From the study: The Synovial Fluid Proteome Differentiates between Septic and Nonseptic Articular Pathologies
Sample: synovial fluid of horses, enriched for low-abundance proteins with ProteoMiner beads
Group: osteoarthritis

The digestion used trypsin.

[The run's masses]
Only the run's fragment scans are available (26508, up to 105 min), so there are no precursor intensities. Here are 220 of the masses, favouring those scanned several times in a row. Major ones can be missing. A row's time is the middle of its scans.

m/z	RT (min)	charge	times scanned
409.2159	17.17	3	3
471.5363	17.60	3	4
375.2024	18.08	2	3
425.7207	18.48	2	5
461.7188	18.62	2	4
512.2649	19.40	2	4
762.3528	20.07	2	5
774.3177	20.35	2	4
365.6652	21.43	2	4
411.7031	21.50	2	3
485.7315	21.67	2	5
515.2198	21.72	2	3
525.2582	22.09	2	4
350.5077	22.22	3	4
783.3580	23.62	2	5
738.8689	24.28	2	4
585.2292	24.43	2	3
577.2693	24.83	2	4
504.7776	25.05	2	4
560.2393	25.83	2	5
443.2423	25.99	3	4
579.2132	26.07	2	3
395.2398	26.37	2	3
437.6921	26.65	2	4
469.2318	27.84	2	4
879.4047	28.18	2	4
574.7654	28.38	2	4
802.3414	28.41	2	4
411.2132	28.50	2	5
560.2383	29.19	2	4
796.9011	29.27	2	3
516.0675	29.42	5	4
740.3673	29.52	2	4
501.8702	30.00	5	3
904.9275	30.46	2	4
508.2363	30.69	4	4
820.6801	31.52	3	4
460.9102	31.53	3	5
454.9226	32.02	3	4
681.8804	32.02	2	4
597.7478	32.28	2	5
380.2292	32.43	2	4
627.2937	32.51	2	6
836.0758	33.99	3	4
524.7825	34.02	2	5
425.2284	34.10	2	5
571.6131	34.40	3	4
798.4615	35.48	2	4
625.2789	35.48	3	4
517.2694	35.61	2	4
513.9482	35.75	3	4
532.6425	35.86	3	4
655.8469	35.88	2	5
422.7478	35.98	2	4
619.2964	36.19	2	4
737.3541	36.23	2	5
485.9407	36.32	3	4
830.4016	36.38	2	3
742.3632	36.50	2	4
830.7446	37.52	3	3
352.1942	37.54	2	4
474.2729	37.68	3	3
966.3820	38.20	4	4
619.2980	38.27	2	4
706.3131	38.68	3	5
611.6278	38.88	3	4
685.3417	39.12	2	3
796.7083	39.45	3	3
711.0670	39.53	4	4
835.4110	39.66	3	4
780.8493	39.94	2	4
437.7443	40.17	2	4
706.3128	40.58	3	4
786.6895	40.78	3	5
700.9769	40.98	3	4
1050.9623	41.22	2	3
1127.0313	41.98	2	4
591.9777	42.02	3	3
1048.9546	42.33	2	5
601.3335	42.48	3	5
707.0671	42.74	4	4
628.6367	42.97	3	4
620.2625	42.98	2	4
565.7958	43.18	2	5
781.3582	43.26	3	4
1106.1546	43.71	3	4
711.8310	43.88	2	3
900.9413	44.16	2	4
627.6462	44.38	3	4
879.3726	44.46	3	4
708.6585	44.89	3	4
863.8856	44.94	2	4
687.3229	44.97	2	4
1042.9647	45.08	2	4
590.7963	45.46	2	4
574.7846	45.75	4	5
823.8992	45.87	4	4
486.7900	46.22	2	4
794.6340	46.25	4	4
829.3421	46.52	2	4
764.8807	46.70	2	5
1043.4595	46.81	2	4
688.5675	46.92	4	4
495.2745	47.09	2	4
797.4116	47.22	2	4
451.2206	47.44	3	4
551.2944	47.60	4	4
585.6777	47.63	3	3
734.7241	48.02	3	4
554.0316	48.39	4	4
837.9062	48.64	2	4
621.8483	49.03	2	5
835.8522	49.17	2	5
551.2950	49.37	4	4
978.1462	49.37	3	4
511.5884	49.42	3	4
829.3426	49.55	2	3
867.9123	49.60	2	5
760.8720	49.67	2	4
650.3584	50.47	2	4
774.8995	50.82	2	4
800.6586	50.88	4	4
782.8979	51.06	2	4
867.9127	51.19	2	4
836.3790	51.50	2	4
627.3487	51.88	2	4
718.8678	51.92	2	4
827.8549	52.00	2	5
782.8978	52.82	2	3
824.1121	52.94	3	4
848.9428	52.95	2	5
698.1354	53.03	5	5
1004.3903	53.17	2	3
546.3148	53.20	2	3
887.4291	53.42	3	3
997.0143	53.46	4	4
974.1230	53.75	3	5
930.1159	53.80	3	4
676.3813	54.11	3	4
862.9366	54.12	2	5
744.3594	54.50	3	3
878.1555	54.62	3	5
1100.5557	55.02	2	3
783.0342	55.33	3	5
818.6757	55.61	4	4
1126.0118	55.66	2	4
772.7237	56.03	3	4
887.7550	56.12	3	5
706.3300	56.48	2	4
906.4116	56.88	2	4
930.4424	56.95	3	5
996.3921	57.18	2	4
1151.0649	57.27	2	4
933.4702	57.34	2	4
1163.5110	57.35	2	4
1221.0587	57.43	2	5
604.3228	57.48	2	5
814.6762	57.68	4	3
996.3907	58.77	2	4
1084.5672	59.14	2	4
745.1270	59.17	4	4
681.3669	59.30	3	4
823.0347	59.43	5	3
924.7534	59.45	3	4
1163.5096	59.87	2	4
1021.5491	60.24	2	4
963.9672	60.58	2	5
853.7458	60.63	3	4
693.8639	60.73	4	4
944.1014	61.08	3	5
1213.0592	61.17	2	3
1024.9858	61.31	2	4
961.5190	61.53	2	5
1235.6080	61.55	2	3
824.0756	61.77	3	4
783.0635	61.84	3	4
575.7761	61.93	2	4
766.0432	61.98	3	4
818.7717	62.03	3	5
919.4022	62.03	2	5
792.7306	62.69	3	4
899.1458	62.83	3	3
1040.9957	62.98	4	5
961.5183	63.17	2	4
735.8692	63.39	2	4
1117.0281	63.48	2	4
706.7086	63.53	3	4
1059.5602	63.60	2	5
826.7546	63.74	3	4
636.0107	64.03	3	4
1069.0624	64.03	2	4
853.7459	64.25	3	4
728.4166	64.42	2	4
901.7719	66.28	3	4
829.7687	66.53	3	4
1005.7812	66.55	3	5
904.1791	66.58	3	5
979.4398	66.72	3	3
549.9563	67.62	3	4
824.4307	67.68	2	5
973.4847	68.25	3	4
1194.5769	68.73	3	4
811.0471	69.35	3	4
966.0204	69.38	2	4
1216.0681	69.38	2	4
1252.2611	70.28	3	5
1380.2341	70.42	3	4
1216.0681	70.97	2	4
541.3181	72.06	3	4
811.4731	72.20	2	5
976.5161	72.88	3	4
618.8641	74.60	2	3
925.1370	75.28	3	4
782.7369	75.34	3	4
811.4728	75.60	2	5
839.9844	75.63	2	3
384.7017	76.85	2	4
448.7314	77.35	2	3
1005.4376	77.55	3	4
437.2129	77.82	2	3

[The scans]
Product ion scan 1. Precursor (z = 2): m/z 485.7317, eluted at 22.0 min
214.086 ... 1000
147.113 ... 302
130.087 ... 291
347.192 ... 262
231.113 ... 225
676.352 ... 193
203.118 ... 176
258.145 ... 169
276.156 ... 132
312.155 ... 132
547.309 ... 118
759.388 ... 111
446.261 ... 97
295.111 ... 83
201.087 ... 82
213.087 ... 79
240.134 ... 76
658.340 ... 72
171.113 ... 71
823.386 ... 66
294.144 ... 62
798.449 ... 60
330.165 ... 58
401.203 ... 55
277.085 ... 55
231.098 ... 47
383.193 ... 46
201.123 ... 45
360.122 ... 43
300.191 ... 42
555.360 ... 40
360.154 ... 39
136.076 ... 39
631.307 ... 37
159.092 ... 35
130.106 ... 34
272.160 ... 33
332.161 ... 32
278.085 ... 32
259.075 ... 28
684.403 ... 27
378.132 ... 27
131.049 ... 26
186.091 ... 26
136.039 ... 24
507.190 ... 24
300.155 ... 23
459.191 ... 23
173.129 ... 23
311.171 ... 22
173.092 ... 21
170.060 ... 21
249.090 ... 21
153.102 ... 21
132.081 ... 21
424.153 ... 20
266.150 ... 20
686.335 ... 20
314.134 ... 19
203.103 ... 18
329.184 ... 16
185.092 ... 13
Peak annotations: y1-NH3 (130.09); y1 (147.11); b2-CH4SO (231.11); y2-H2O (258.15); int. TVA (272.16); y2 (276.16); b2 (295.11); int. VAE (300.16); y3-H2O (329.18); y3-NH3 (330.17); y3 (347.19); int. M[Oxidation]ET-H2O (360.12); b3-CH4SO (360.15); int. M[Oxidation]ET (378.13); int. ETVA (401.20); b3 (424.15); y4 (446.26); b4-H2O (507.19); y5 (547.31); b6-CH4SO (631.31); y6-H2O (658.34); y6 (676.35); y7-CH4SO (759.39); y7 (823.39)
Peptide call: FM[Oxidation]ETVAEK
Probability correct: 99%
Competing matches: none close
From: Clusterin (CLU, Q29482)

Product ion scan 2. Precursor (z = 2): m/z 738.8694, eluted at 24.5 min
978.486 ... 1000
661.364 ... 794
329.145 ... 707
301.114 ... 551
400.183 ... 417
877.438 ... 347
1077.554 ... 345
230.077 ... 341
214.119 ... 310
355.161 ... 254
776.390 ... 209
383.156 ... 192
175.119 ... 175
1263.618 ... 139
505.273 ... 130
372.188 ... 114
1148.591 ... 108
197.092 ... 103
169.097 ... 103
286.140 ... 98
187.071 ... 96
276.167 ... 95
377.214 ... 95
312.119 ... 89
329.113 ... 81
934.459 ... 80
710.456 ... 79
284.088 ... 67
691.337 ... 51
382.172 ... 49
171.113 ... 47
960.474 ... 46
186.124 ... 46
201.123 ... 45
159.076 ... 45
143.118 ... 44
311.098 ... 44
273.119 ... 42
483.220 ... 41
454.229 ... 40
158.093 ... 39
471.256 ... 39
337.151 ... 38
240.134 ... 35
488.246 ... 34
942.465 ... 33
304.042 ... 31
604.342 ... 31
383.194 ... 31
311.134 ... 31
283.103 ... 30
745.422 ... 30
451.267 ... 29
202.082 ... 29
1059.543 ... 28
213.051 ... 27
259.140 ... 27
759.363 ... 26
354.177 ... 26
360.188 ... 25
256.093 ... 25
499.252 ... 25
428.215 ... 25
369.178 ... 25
Peak annotations: int. AV-CO (143.12); y1-NH3 (158.09); int. DA-CO (159.08); int. AV (171.11); y1 (175.12); a2 (186.12); int. DA (187.07); b2-NH3 (197.09); int. VT (201.12); int. ND-CO (202.08); b2 (214.12); int. ND (230.08); y2-NH3 (259.14); y2 (276.17); int. DAV (286.14); int. NDA (301.11); b3-H2O (311.13); b3-NH3 (312.12); b3 (329.15); y3-NH3 (360.19); a4 (372.19); y3 (377.21); b4-H2O (382.17); b4-NH3 (383.16); b4 (400.18); a5 (471.26); y4-NH3 (488.25); b5 (499.25); y4 (505.27); y5 (604.34); y6 (661.36); y7-NH3 (759.36); y7 (776.39); y8 (877.44); y9-H2O (960.47); y9 (978.49); y10-H2O (1059.54); y10 (1077.55); y11 (1148.59); y12 (1263.62)
Peptide call: VNDAVTTDGVQTTR
Probability correct: 99%
Competing matches: none close
From: Immmunoglobulin lambda light chain variable region (IGL, A0A0A1E470)

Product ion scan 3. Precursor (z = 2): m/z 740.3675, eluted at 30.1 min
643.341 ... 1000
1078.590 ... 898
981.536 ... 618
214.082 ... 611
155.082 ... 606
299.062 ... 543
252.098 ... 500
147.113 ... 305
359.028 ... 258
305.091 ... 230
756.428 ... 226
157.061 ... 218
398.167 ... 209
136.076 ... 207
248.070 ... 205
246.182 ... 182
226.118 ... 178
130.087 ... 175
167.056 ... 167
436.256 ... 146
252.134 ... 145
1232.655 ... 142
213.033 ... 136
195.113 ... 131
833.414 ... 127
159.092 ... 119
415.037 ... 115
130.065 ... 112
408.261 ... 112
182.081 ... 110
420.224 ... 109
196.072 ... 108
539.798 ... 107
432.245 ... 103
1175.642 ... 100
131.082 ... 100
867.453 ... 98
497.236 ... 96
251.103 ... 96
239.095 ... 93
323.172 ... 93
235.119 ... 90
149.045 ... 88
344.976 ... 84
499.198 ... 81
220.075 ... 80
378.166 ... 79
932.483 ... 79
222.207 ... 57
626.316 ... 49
Peak annotations: y1-NH3 (130.09); y1 (147.11); int. GP (155.08); int. PP (195.11); a2 (220.08); int. PQ (226.12); y2 (246.18); b2 (248.07); int. GPP (252.13); b3 (305.09); int. PPQ (323.17); int. PNGE (398.17); int. PPPQ (420.22); y4 (432.25); int. PPQL (436.26); int. PNGEV (497.24); b5 (499.20); y10^2 (539.80); y6-NH3 (626.32); y6 (643.34); y7 (756.43); y8-NH3 (867.45); y9 (981.54); y10 (1078.59); y11 (1175.64); y12 (1232.66)
Peptide call: SC[Carbamidomethyl]GPPPQLPNGEVK
Probability correct: 99%
Competing matches: none close
From: Complement factor H (CFH, F7E3H8)

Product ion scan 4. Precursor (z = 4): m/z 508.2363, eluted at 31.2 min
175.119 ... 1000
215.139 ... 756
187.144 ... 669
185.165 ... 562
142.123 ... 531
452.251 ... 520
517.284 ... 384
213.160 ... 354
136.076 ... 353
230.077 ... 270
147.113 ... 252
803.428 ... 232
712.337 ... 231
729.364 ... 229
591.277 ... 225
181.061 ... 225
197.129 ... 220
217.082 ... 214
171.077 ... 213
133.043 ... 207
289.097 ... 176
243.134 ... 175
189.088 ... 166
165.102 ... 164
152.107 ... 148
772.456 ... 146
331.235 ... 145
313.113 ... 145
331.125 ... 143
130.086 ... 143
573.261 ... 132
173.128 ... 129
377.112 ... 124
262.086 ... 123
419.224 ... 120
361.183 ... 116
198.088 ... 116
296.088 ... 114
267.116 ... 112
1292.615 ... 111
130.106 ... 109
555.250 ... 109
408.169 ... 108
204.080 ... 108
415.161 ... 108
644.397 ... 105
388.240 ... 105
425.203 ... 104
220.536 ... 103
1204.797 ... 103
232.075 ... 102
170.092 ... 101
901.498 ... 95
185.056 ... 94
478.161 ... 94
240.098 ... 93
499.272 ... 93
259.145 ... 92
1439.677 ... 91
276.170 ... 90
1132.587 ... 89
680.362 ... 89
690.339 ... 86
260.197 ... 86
Peak annotations: y3^3 (130.09); imm(C(cam)) (133.04); y1 (175.12); a2 (187.14); b2-H2O (197.13); b2 (215.14); y4^2 (259.15); int. C[Carbamidomethyl]AG (289.10); int. TDN-H2O (313.11); int. TDN (331.13); int. DNM[Oxidation] (377.11); y3 (388.24); int. TDNM[Oxidation] (478.16); y4-H2O (499.27); y4 (517.28); int. PDEGR (555.25); y6-NH3 (712.34); y6 (729.36); y10 (1132.59); y11 (1292.62); y12 (1439.68)
Peptide call: ITDNM[Oxidation]FC[Carbamidomethyl]AGFKPDEGRR
Probability correct: 99%
Competing matches: none close
From: Prothrombin (F2, F7BFJ1)

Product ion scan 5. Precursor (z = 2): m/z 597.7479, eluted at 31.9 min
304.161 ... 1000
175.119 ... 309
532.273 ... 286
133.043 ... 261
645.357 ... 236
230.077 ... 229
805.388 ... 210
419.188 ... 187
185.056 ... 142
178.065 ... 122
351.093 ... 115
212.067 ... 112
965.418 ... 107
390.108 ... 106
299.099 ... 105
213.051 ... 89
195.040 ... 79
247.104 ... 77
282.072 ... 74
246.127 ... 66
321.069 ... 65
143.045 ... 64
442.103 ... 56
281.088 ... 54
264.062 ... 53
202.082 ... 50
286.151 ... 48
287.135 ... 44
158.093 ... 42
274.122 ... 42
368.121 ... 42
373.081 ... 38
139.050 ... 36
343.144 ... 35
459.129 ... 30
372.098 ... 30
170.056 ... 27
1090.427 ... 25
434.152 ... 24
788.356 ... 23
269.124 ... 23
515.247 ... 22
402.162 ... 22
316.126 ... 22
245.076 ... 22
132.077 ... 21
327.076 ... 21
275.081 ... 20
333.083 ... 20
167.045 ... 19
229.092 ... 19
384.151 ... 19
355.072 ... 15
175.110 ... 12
Peak annotations: imm(C(cam)) (133.04); y1-NH3 (158.09); y1 (175.12); a2 (202.08); b2-H2O (212.07); b2-NH3 (213.05); b2 (230.08); int. DE (245.08); int. C[Carbamidomethyl]I-CO (246.13); int. C[Carbamidomethyl]I (274.12); int. NC[Carbamidomethyl] (275.08); y2-H2O (286.15); y2-NH3 (287.14); y2 (304.16); int. C[Carbamidomethyl]C[Carbamidomethyl] (321.07); b3-H2O (372.10); b3-NH3 (373.08); b3 (390.11); y3-NH3 (402.16); y3 (419.19); int. C[Carbamidomethyl]C[Carbamidomethyl]I (434.15); y4-NH3 (515.25); y4 (532.27); y5 (645.36); y6-NH3 (788.36); y6 (805.39); y7 (965.42)
Peptide call: DNC[Carbamidomethyl]C[Carbamidomethyl]ILDER
Probability correct: 99%
Competing matches: none close
From: Fibrinogen gamma chain (FGG, F6W2Y1)

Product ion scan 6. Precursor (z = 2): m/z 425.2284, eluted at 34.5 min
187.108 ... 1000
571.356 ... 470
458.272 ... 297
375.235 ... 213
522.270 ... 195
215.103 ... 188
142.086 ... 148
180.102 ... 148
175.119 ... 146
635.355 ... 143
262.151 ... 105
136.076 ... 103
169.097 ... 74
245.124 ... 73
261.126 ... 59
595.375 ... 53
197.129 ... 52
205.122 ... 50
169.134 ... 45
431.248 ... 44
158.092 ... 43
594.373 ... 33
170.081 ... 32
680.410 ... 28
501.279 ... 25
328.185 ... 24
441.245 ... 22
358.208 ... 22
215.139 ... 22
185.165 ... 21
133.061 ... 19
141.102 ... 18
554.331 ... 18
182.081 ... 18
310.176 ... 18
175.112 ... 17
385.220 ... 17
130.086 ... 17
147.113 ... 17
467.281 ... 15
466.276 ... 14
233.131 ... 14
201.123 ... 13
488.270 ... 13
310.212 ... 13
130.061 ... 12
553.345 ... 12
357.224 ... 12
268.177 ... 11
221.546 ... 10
Peak annotations: y1-NH3 (158.09); y1 (175.12); a2 (187.11); int. IS (201.12); b2 (215.10); int. LM[Oxidation]-CO (233.13); y2-NH3 (245.12); int. LM[Oxidation] (261.13); y2 (262.15); b3-H2O (310.18); b3 (328.19); y3-H2O (357.22); y3-NH3 (358.21); y3 (375.24); y4-CH4SO (458.27); y4 (522.27); y5-CH4SO (571.36); y5 (635.36)
Peptide call: DVLM[Oxidation]ISR
Probability correct: 99%
Competing matches: none close
From: Immunoglobulin heavy constant mu (IGHM, A0A5F5PLA4)

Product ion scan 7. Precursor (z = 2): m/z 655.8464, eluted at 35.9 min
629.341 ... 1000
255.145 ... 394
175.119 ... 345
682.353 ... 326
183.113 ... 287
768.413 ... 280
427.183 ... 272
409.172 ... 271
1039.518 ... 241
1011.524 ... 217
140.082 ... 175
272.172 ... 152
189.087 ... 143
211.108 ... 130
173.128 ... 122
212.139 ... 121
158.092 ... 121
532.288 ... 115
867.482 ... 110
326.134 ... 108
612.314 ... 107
Peak annotations: y1-NH3 (158.09); y1 (175.12); a2 (183.11); b2 (211.11); y2-NH3 (255.15); y2 (272.17); b3 (326.13); b4-H2O (409.17); b4 (427.18); y4 (532.29); y5-NH3 (612.31); y5 (629.34); b6 (682.35); y6-NH3 (768.41); y7-NH3 (867.48); a9 (1011.52); b9 (1039.52)
Peptide call: [Gln->pyro-Glu]-QVDTVRPPYPR
Probability correct: 99%
Competing matches: none close
From: Vitronectin (VTN, F6V881)

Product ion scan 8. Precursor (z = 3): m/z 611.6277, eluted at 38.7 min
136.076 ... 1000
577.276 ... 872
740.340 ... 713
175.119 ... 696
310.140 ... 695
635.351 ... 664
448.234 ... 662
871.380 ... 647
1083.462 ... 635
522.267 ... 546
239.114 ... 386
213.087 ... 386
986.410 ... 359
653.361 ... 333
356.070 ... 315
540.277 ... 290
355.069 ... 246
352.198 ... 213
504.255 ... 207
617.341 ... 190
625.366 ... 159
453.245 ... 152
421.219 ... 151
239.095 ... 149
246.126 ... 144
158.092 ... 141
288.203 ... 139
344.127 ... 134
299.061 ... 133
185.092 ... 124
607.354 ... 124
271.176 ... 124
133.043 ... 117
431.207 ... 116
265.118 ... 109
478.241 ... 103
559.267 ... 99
Peak annotations: imm(C(cam)) (133.04); imm(Y) (136.08); y1-NH3 (158.09); y1 (175.12); int. PD-CO (185.09); int. PD (213.09); int. TH (239.11); y2-NH3 (271.18); y2 (288.20); int. PPD (310.14); int. PDM (344.13); b3 (352.20); y3-NH3 (431.21); y3 (448.23); b4 (453.25); b5-H2O (522.27); b5 (540.28); y4-H2O (559.27); y4 (577.28); a6 (625.37); b6-H2O (635.35); b6 (653.36); y5 (740.34); y6 (871.38); y7 (986.41); y8 (1083.46)
Peptide call: LTHTSLPPDMYEC[Carbamidomethyl]LR
Probability correct: 99%
Competing matches: none close
From: Lumican (LUM, A0A9L0T021)

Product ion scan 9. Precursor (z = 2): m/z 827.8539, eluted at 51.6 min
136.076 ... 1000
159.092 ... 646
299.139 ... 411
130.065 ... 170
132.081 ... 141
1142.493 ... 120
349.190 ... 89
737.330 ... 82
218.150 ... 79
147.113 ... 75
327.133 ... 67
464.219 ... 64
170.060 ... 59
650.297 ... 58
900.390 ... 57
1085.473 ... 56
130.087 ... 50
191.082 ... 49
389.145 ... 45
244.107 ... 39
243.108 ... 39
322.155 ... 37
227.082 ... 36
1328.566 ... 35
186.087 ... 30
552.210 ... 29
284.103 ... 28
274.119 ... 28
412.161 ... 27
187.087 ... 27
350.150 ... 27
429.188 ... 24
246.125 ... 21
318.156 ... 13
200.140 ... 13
Peak annotations: y1-NH3 (130.09); imm(Y) (136.08); y1 (147.11); imm(W) (159.09); int. GQ (186.09); y2-H2O (200.14); y2 (218.15); int. GGQ (243.11); int. WG (244.11); int. SW-CO (246.13); int. SW (274.12); a2 (299.14); int. YW-CO (322.16); b2 (327.13); y3 (349.19); int. YW (350.15); int. SWD (389.15); int. WGGQ (429.19); y4 (464.22); int. YSWD (552.21); y5 (650.30); y6 (737.33); y7 (900.39); y9 (1085.47); y10 (1142.49); y11 (1328.57)
Peptide call: YYWGGQYSWDMAK
Probability correct: 99%
Competing matches: none close
From: Fibrinogen beta chain (FGB, F6PH38)

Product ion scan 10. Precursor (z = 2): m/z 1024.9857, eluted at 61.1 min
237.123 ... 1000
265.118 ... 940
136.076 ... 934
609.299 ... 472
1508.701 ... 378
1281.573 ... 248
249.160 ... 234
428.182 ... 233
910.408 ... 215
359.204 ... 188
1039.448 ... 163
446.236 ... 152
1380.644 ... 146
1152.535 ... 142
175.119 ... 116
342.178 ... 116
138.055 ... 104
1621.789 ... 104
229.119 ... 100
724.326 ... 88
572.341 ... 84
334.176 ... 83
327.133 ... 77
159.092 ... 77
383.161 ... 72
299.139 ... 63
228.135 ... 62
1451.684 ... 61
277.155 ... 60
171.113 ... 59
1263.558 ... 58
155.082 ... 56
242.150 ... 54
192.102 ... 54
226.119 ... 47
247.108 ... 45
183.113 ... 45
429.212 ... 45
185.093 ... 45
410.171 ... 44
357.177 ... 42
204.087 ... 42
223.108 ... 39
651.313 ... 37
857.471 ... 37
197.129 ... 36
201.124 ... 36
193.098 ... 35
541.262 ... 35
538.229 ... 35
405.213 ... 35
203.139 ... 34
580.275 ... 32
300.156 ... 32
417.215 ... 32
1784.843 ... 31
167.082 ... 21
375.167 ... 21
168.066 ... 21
Peak annotations: imm(Y) (136.08); imm(W) (159.09); int. SP-H2O (167.08); int. IG (171.11); y1 (175.12); int. SP (185.09); int. VE-CO (201.12); int. GAV (228.14); int. VE (229.12); a2 (237.12); int. IGA (242.15); b2-H2O (247.11); int. YI-CO (249.16); b2 (265.12); int. YI (277.16); int. YY-CO (299.14); int. AVE (300.16); int. YY (327.13); int. YIG (334.18); y3-NH3 (342.18); int. GAVE (357.18); y3 (359.20); int. YIGA (405.21); b3-H2O (410.17); b3 (428.18); y4-NH3 (429.21); y4 (446.24); b4 (541.26); b5-H2O (580.28); y5 (609.30); b6-H2O (651.31); y6 (724.33); y7 (910.41); y8 (1039.45); y9 (1152.54); y10-H2O (1263.56); y10 (1281.57); y11 (1380.64); y12 (1451.68); y13 (1508.70); y14 (1621.79); y15 (1784.84)
Peptide call: TYYIGAVELEWDYSPSR
Probability correct: 99%
Competing matches: none close
From: Ceruloplasmin (CP, F6PQ46)

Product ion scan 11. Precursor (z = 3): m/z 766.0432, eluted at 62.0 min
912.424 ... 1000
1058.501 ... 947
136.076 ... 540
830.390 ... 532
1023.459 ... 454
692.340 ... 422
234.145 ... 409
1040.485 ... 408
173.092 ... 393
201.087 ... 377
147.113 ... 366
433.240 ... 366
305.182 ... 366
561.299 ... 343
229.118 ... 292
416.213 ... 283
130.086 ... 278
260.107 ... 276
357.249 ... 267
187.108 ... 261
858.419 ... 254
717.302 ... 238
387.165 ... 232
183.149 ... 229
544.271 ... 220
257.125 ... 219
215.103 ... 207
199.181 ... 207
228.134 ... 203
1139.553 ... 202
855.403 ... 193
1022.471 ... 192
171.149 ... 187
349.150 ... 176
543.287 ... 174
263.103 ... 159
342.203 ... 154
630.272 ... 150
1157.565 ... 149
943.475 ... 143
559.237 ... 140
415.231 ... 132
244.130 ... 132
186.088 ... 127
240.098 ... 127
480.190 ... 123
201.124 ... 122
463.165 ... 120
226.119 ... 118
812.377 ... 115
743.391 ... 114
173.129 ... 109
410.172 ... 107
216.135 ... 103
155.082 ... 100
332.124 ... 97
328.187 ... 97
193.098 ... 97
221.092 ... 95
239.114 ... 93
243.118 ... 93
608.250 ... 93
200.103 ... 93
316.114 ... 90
Peak annotations: y1-NH3 (130.09); imm(Y) (136.08); y1 (147.11); a2 (173.09); int. SL-CO (173.13); int. QG (186.09); int. DV-CO (187.11); int. GY-CO (193.10); int. QA (200.10); b2 (201.09); int. SL (201.12); int. DV (215.10); y2-H2O (216.14); int. GY (221.09); int. VQ (228.13); int. LD (229.12); y2 (234.15); int. DK (244.13); int. QQ (257.13); int. MQ (260.11); y3 (305.18); b3 (316.11); int. LDV (328.19); int. LLD (342.20); int. QGY (349.15); y4-H2O (415.23); y4-NH3 (416.21); y4 (433.24); int. QGYM (480.19); y5-H2O (543.29); y5-NH3 (544.27); b5 (559.24); y5 (561.30); b6 (630.27); y6 (692.34); b7 (717.30); b8-H2O (812.38); b8 (830.39); y7 (855.40); y8 (912.42); b9 (943.48); y9-H2O (1022.47); y9-NH3 (1023.46); y9 (1040.49); b10 (1058.50); y10 (1139.55); b11 (1157.57)
Peptide call: AEDKDASLLDVVQGYMQQASK
Probability correct: 99%
Competing matches: none close
From: Apolipoprotein C-III (APOC3, P0DN28)

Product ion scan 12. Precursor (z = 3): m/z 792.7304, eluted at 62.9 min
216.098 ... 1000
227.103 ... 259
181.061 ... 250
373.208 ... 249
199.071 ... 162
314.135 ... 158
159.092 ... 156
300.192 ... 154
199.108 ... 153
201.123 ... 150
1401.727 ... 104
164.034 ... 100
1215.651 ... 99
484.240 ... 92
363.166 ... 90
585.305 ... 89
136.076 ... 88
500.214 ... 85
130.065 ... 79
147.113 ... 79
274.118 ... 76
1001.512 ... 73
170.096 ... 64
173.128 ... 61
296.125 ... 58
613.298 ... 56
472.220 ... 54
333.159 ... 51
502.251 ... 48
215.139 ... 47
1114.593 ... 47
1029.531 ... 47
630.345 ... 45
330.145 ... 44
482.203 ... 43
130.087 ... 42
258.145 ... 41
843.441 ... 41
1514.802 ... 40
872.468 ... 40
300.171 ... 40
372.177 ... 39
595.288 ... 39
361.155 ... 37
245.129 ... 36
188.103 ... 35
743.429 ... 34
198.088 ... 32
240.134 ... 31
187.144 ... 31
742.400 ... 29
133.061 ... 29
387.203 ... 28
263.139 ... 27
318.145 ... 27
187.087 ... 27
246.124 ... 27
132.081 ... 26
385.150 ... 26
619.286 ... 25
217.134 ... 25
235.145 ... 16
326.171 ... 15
Peak annotations: y1-NH3 (130.09); y1 (147.11); imm(W) (159.09); int. TI-CO (187.14); a2 (188.10); b2-H2O (198.09); b2-NH3 (199.07); int. PE-CO (199.11); int. TI (215.14); b2 (216.10); int. FP-CO (217.13); int. PE (227.10); int. FP (245.13); int. SW-CO (246.12); y2-H2O (258.15); int. SW (274.12); int. PES-H2O (296.13); int. WL (300.17); int. PES (314.14); b3 (363.17); int. IEE (372.18); y3 (373.21); int. SWL (387.20); y4-H2O (484.24); int. PESW (500.21); y4 (502.25); int. PESWL (613.30); y5 (630.35); y6 (743.43); y7 (872.47); y8 (1001.51); y9 (1114.59); y10 (1215.65); y11 (1401.73); y12 (1514.80)
Peptide call: SQFPESWLWTIEELKEPEK
Probability correct: 99%
Competing matches: none close
From: Complement C3 (C3, A0A9L0RG95)

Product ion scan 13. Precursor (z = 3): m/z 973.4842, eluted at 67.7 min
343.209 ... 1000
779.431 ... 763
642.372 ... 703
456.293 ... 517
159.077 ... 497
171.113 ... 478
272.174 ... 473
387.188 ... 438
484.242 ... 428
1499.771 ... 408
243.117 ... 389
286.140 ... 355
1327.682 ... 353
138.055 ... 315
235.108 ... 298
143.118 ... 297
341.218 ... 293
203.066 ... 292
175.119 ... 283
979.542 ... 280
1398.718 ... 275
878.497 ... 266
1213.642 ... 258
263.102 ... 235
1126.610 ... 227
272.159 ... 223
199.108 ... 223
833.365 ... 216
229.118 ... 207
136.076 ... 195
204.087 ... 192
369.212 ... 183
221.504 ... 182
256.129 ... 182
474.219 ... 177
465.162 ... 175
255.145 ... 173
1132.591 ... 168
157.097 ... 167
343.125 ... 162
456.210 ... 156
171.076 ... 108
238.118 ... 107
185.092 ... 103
Peak annotations: int. GL-CO (143.12); int. SP-CO (157.10); b2 (159.08); int. GL (171.11); y1 (175.12); int. SP (185.09); int. PT (199.11); int. DS (203.07); int. LD (229.12); int. FS (235.11); int. PTG-H2O (238.12); y2-NH3 (255.15); int. PTG (256.13); int. DF (263.10); b3 (272.16); y2 (272.17); int. GLD (286.14); y3 (343.21); int. PTGI (369.21); b4 (387.19); b5-H2O (456.21); y4 (456.29); int. DFSD (465.16); b5 (474.22); int. PTGID (484.24); y5 (642.37); y6 (779.43); y7 (878.50); y8 (979.54); y9 (1126.61); y10 (1213.64); y11 (1327.68); y12 (1398.72); y13 (1499.77)
Peptide call: TGLDSPTGIDFSDITANSFTVHWIAPR
Probability correct: 99%
Competing matches: none close
From: Fibronectin (FN1, Q28377)

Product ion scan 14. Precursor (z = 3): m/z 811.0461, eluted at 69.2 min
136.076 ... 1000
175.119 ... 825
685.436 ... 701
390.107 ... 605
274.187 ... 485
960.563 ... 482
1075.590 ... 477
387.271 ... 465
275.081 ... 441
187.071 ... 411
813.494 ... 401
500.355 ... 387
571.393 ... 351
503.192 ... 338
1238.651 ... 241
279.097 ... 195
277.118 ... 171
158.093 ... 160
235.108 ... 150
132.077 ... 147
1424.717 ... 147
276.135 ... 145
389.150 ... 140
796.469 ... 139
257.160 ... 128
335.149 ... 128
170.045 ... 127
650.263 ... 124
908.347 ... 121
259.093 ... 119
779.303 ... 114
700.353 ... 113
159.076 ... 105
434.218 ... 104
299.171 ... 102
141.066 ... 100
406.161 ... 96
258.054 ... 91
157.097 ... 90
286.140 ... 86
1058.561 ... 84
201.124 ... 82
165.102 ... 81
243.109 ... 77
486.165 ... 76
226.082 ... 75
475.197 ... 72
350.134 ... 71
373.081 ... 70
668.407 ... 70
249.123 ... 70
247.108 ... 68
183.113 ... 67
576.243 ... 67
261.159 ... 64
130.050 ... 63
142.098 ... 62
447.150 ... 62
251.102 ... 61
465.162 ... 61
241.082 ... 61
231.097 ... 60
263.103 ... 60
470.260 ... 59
Peak annotations: imm(Y) (136.08); int. VG (157.10); y1-NH3 (158.09); int. GE-CO (159.08); y1 (175.12); int. GE (187.07); int. EE-CO (231.10); int. DF-CO (235.11); int. EE-H2O (241.08); int. QN (243.11); int. FE-CO (249.12); int. YD-CO (251.10); y2-NH3 (257.16); b2-NH3 (258.05); int. EE (259.09); int. LF (261.16); int. DF (263.10); y2 (274.19); b2 (275.08); int. FQ (276.14); int. FE (277.12); int. YD (279.10); int. EVG (286.14); int. NAL (299.17); int. GEY (350.13); b3-NH3 (373.08); y3 (387.27); int. C[Carbamidomethyl]DL (389.15); b3 (390.11); int. FEE (406.16); int. GEYD (465.16); a4 (475.20); b4-NH3 (486.17); y4 (500.36); b4 (503.19); y5 (571.39); b5 (650.26); y6-NH3 (668.41); y6 (685.44); b6 (779.30); y7-NH3 (796.47); y7 (813.49); b7 (908.35); y8 (960.56); y9-NH3 (1058.56); y9 (1075.59); y10 (1238.65); y12 (1424.72)
Peptide call: NC[Carbamidomethyl]DLFEEVGEYDFQNALIVR
Probability correct: 99%
Competing matches: none close
From: Albumin (ALB, P35747)

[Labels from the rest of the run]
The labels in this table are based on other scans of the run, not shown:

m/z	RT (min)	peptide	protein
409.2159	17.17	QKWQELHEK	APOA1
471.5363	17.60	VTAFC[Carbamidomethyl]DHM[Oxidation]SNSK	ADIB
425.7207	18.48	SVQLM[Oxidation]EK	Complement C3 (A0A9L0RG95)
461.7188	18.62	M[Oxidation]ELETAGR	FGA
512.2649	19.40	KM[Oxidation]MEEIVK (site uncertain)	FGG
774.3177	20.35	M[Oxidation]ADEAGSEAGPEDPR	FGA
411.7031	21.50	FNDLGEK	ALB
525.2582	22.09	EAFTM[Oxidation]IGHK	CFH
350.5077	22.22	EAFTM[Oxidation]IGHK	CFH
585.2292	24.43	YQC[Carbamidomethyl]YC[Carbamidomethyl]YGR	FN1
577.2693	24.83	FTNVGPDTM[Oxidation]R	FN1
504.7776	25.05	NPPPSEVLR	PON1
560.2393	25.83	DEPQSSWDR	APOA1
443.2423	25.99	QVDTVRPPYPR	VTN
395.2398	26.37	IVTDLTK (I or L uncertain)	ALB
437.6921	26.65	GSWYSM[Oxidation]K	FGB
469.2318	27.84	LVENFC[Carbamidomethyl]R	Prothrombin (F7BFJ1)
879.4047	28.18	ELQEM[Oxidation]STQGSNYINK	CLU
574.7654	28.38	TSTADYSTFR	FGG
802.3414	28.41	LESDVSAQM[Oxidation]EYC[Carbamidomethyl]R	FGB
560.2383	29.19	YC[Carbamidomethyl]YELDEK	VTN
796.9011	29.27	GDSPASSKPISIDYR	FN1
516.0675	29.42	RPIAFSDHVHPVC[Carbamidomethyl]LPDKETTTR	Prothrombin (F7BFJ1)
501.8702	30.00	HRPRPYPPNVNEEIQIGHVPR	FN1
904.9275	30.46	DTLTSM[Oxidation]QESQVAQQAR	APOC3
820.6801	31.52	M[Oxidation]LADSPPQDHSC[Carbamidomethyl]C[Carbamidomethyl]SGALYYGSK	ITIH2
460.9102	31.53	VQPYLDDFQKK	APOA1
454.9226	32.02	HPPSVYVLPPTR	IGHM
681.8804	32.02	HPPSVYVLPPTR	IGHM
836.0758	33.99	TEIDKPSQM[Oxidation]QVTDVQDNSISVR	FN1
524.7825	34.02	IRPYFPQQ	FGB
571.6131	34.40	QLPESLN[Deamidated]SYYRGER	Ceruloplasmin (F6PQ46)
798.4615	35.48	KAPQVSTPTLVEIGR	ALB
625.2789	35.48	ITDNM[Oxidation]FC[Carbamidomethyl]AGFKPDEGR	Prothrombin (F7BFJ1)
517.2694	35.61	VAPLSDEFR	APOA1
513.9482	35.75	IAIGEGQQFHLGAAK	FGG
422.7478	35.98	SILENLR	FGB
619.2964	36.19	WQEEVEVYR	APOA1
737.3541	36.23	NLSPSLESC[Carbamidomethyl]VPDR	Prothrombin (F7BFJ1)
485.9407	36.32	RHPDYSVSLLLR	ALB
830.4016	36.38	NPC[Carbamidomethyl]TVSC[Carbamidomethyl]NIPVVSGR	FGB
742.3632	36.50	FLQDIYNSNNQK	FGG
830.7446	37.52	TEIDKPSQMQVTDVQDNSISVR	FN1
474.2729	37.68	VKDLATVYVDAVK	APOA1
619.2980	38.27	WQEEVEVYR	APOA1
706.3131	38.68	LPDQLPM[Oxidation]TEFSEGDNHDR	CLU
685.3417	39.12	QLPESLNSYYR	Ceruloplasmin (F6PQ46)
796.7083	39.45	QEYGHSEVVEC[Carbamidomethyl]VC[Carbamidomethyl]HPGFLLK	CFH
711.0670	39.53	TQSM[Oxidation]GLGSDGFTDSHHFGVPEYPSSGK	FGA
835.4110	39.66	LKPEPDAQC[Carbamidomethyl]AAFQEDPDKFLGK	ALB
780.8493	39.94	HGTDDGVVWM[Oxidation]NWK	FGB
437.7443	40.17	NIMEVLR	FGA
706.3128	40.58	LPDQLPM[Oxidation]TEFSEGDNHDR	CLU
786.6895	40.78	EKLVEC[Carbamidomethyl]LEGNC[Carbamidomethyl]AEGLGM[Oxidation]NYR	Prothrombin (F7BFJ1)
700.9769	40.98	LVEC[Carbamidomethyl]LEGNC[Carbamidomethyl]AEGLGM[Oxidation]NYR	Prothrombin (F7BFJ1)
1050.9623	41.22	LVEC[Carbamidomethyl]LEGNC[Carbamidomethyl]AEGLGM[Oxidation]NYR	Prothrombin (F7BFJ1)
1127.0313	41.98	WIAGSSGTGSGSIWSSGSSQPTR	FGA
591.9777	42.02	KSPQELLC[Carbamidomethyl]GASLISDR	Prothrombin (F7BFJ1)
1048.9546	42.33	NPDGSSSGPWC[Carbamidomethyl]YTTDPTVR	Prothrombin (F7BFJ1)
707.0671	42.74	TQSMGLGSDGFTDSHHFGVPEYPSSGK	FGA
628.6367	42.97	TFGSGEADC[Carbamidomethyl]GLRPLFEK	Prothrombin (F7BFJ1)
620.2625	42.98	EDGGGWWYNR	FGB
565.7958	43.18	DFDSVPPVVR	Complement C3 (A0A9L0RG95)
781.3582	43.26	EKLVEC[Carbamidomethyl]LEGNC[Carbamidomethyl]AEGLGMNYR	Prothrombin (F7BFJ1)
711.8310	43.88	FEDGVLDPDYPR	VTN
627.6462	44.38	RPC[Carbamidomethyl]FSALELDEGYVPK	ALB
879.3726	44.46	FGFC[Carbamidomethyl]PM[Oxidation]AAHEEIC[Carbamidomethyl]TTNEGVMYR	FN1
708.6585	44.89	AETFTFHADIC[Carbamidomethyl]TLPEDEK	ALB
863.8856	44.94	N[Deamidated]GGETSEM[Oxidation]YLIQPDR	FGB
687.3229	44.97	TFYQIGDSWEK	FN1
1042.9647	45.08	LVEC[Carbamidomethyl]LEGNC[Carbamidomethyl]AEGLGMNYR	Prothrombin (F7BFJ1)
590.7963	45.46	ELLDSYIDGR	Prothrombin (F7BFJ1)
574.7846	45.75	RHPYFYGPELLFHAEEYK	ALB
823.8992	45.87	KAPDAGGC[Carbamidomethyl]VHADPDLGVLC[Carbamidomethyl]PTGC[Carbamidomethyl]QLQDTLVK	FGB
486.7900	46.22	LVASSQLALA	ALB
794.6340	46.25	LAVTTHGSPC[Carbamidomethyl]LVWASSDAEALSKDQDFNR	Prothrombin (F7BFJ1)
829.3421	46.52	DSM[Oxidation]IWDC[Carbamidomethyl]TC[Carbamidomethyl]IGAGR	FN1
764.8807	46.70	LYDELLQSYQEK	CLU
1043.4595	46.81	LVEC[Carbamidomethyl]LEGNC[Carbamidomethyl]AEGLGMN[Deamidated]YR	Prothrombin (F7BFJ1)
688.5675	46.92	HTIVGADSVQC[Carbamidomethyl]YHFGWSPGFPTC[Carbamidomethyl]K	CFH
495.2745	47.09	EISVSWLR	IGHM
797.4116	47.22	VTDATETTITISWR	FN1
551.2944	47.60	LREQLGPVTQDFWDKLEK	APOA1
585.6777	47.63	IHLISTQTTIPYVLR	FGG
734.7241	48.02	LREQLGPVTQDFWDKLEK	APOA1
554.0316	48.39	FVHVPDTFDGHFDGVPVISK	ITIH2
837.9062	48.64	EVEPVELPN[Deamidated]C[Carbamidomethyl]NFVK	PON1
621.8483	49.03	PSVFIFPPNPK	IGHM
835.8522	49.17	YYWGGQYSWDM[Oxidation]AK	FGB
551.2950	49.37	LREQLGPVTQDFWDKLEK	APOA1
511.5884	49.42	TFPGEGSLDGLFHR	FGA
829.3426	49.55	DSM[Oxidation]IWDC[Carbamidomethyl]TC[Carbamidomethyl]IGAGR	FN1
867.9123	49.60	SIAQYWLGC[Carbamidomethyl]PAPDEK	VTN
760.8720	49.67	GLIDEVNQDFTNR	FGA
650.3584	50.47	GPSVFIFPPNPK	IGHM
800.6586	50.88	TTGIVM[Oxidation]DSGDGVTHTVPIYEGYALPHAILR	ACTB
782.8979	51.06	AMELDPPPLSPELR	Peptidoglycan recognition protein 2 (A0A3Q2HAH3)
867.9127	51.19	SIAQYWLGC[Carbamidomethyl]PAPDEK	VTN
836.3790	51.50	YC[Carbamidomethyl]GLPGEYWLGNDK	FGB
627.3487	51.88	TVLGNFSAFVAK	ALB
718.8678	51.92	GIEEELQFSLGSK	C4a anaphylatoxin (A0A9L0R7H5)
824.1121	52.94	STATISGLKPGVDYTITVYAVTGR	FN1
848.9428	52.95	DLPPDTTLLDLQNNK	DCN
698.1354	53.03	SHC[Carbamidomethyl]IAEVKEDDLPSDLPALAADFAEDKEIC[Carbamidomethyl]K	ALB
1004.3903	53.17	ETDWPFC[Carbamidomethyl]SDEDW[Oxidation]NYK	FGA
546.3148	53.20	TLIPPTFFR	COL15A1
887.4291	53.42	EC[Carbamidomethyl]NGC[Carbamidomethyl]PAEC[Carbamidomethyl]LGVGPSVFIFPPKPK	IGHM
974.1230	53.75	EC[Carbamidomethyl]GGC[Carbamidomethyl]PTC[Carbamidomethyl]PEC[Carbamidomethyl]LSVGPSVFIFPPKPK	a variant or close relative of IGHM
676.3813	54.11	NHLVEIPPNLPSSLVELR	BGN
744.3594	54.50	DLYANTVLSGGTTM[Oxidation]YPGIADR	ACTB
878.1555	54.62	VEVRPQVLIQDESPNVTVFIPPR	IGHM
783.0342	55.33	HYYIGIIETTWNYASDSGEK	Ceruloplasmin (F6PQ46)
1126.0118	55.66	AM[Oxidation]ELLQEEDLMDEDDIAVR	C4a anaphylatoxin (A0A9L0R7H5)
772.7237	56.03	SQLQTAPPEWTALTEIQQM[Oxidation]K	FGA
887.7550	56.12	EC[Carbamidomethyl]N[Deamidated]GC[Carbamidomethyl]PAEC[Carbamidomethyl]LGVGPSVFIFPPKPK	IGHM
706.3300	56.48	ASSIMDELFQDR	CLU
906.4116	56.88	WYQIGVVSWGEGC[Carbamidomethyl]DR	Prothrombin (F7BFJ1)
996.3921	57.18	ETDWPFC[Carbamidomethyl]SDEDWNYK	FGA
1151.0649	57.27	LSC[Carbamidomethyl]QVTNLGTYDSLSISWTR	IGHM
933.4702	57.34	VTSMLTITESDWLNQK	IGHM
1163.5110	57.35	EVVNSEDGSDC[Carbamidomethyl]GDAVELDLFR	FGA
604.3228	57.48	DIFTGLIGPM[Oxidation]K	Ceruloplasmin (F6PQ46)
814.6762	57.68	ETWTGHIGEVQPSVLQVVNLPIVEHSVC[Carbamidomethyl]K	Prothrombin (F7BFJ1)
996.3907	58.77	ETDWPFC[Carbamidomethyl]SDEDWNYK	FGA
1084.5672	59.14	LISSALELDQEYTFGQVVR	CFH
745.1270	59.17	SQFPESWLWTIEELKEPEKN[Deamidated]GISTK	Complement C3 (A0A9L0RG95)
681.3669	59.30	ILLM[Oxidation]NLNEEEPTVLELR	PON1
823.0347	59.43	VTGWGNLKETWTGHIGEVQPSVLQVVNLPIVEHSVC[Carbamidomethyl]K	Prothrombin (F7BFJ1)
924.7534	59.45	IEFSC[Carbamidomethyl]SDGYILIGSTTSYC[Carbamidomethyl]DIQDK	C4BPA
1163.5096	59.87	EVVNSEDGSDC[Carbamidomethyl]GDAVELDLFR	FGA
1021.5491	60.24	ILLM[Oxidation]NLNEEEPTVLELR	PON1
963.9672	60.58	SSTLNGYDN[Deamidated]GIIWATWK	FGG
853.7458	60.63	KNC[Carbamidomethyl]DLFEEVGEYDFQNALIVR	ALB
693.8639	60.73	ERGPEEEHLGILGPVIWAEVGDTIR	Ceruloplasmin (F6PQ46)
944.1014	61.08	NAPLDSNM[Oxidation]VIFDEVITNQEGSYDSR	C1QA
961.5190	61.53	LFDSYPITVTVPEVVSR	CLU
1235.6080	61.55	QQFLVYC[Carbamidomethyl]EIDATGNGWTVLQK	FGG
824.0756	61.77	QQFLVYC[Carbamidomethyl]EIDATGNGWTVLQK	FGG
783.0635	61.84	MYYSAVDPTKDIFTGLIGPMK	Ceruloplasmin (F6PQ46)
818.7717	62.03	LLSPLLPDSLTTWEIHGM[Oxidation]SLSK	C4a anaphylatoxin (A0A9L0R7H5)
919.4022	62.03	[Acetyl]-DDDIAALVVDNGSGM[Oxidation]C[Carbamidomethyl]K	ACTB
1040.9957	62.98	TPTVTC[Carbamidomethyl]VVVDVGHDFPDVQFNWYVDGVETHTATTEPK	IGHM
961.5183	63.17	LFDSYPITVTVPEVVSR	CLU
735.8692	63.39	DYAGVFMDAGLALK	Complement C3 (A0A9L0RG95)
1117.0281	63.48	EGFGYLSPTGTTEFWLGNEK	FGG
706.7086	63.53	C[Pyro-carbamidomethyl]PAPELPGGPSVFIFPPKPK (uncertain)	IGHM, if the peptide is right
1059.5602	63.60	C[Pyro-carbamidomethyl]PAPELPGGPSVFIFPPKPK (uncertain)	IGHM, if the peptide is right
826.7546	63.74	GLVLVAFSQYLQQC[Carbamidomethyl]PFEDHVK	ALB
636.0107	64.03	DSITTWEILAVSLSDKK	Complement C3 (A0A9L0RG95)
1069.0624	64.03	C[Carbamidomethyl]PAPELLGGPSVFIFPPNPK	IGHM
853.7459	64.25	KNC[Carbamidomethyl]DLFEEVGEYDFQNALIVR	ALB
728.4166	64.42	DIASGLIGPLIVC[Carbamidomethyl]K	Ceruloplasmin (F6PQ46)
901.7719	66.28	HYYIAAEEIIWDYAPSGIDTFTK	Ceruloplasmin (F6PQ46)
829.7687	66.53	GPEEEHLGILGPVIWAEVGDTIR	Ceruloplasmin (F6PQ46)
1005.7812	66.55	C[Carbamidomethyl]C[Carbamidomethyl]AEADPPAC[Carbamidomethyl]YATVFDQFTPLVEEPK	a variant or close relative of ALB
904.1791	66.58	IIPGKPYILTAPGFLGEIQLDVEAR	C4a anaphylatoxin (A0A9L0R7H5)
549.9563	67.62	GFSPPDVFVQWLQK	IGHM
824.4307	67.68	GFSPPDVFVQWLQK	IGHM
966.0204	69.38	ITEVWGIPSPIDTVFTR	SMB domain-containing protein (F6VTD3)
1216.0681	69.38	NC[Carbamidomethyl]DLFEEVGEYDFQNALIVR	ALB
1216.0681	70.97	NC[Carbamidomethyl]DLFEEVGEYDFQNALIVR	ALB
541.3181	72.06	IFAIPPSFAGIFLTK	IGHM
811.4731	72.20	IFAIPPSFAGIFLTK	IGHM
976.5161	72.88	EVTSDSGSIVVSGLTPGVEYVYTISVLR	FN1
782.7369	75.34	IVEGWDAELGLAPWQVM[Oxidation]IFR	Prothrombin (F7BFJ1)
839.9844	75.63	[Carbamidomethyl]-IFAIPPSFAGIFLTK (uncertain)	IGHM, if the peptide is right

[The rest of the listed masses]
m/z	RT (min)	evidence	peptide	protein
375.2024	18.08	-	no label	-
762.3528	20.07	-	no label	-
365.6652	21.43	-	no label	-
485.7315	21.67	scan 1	FM[Oxidation]ETVAEK	CLU
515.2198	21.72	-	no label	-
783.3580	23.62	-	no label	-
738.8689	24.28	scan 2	VNDAVTTDGVQTTR	IGL
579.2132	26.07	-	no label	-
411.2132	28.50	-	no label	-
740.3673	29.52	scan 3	SC[Carbamidomethyl]GPPPQLPNGEVK	CFH
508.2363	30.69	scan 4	ITDNM[Oxidation]FC[Carbamidomethyl]AGFKPDEGRR	Prothrombin (F7BFJ1)
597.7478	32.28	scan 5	DNC[Carbamidomethyl]C[Carbamidomethyl]ILDER	FGG
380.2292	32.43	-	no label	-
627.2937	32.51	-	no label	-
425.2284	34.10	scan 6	DVLM[Oxidation]ISR	IGHM
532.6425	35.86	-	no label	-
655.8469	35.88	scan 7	[Gln->pyro-Glu]-QVDTVRPPYPR	VTN
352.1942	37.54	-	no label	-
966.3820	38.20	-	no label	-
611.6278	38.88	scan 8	LTHTSLPPDMYEC[Carbamidomethyl]LR	LUM
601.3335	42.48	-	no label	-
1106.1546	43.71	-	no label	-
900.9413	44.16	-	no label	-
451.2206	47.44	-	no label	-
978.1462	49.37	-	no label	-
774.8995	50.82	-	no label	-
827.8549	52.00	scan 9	YYWGGQYSWDMAK	FGB
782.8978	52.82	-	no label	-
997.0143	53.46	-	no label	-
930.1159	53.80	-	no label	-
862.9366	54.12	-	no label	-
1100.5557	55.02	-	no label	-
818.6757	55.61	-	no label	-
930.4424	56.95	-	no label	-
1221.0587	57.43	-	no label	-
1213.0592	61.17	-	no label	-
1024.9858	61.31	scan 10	TYYIGAVELEWDYSPSR	Ceruloplasmin (F6PQ46)
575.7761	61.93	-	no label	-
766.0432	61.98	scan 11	AEDKDASLLDVVQGYMQQASK	APOC3
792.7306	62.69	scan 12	SQFPESWLWTIEELKEPEK	Complement C3 (A0A9L0RG95)
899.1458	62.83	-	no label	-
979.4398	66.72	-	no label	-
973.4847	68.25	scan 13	TGLDSPTGIDFSDITANSFTVHWIAPR	FN1
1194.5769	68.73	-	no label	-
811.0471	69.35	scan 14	NC[Carbamidomethyl]DLFEEVGEYDFQNALIVR	ALB
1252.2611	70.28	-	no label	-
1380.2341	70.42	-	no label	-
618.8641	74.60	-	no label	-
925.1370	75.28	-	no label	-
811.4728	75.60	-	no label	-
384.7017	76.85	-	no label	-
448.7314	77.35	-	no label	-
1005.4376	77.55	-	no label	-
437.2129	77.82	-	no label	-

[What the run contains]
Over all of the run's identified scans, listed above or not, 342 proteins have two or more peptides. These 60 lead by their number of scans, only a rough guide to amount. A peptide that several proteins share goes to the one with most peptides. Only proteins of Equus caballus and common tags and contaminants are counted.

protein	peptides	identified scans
Fibronectin (FN1, Q28377)	151	444
Prothrombin (F2, F7BFJ1)	72	361
Apolipoprotein A-I (APOA1, A0A9L0RR06)	60	359
Albumin (ALB, P35747)	88	323
Fibrinogen alpha chain (FGA, A0A3Q2HTG2)	80	293
Fibrinogen beta chain (FGB, F6PH38)	62	277
Ceruloplasmin (CP, F6PQ46)	75	246
Complement factor H (CFH, F7E3H8)	81	235
C4a anaphylatoxin (LOC100059239, A0A9L0R7H5)	99	201
Complement C3 (C3, A0A9L0RG95)	119	196
Fibrinogen gamma chain (FGG, F6W2Y1)	50	176
Clusterin (CLU, Q29482)	33	168
Ig mu chain C region (IGHM, A0A3Q2H908)	20	111
Plasminogen (PLG, A0A9L0SQ87)	58	108
Basement membrane-specific heparan sulfate proteoglycan core protein (HSPG2, F7DMY7)	89	107
Cartilage oligomeric matrix protein (COMP, F6U3D3)	40	106
Vitronectin (VTN, F6V881)	21	106
Apolipoprotein B (APOB, A0A3Q2HRX3)	84	93
Complement C5 (C5, A0A9L0RMF3)	66	85
Inter-alpha-trypsin inhibitor heavy chain 2 (ITIH2, F7DAF6)	39	82
Actin, cytoplasmic 1 (ACTB, P60708)	29	74
Gelsolin (GSN, Q28372)	39	72
Complement component 4 binding protein alpha (C4BPA, A0A3Q2HVB6)	37	72
Apolipoprotein A-IV (APOA4, A0A5F5PEE6)	42	71
Paraoxonase (PON1, A0A9L0T0M3)	22	71
Alpha-2-macroglobulin (A2M, F6RI47)	55	68
Vitamin D-binding protein (GC, F6T0P6)	30	64
SMB domain-containing protein (F6VTD3)	29	62
Immunoglobulin heavy constant mu (IGHM, H9GZQ9)	24	60
Serotransferrin (TF, P27425)	43	59
Factor VII-activating protease (HABP2, A0A5F5PJC3)	31	59
Complement C1r subcomponent (C1R, F6Z5L1)	38	58
Thrombospondin-4 (THBS4, F7E0P3)	35	58
Aggrecan core protein (ACAN, F7C3C6)	39	56
Fibrillin-1 (FBN1, F7CKI7)	48	54
Protein AMBP (AMBP, A0A5F5PEG5)	24	53
Complement C1s subcomponent (C1S, A0A9L0SXE9)	31	52
Collagen alpha-3(VI) chain (COL6A3, A0A5F5PTP6)	45	49
Immunoglobulin heavy constant mu (IGHM, A0A3Q2I9S7)	17	47
Vitamin K-dependent protein C (PROC, A0A3Q2HDL4)	22	46
Immunoglobulin heavy constant mu (IGHM, A0A5F5PLA4)	21	46
Alpha-2-HS-glycoprotein (AHSG, A0A5F5Q0V8)	17	46
72 kDa type IV collagenase (MMP2, A0A3Q2H348)	34	45
Immmunoglobulin lambda light chain variable region (IGL, A0A0A1E470)	22	45
Vimentin (VIM, A0A3Q2HXD5)	31	44
Inter-alpha-trypsin inhibitor heavy chain H1 (ITIH1, A0A9L0S1S1)	28	43
Fibulin-1 (FBLN1, A0A3Q2GXX5)	27	41
BPI fold containing family A member 2 (BPIFA2, F7DU87)	24	41
Coagulation factor XIII A chain (F13A1, F6UZI2)	29	40
Histidine-rich glycoprotein (hrg, A0A915VF08)	27	40
Coagulation factor XIII B chain (F13B, A0A9L0S2P1)	26	40
Procollagen C-endopeptidase enhancer (PCOLCE, F6WZ69)	24	38
Vitamin K-dependent protein S (PROS1, A0A3Q2HAN3)	24	37
Complement component C8 beta chain (C8B, A0A3Q2LBD1)	24	37
Coagulation factor XII (F12, F7DGR1)	23	37
Latent-transforming growth factor beta-binding protein 1 (LTBP1, F6W6E8)	30	36
Thiol proteinase inhibitor (KNG1, A0A5F5PUE2)	24	35
Coagulation factor V (F5, F7DZ01)	31	33
EGF-containing fibulin-like extracellular matrix protein 1 (EFEMP1, F6PVG3)	20	32
EGF-containing fibulin-like extracellular matrix protein 2 (EFEMP2, A0A5F5PL54)	16	32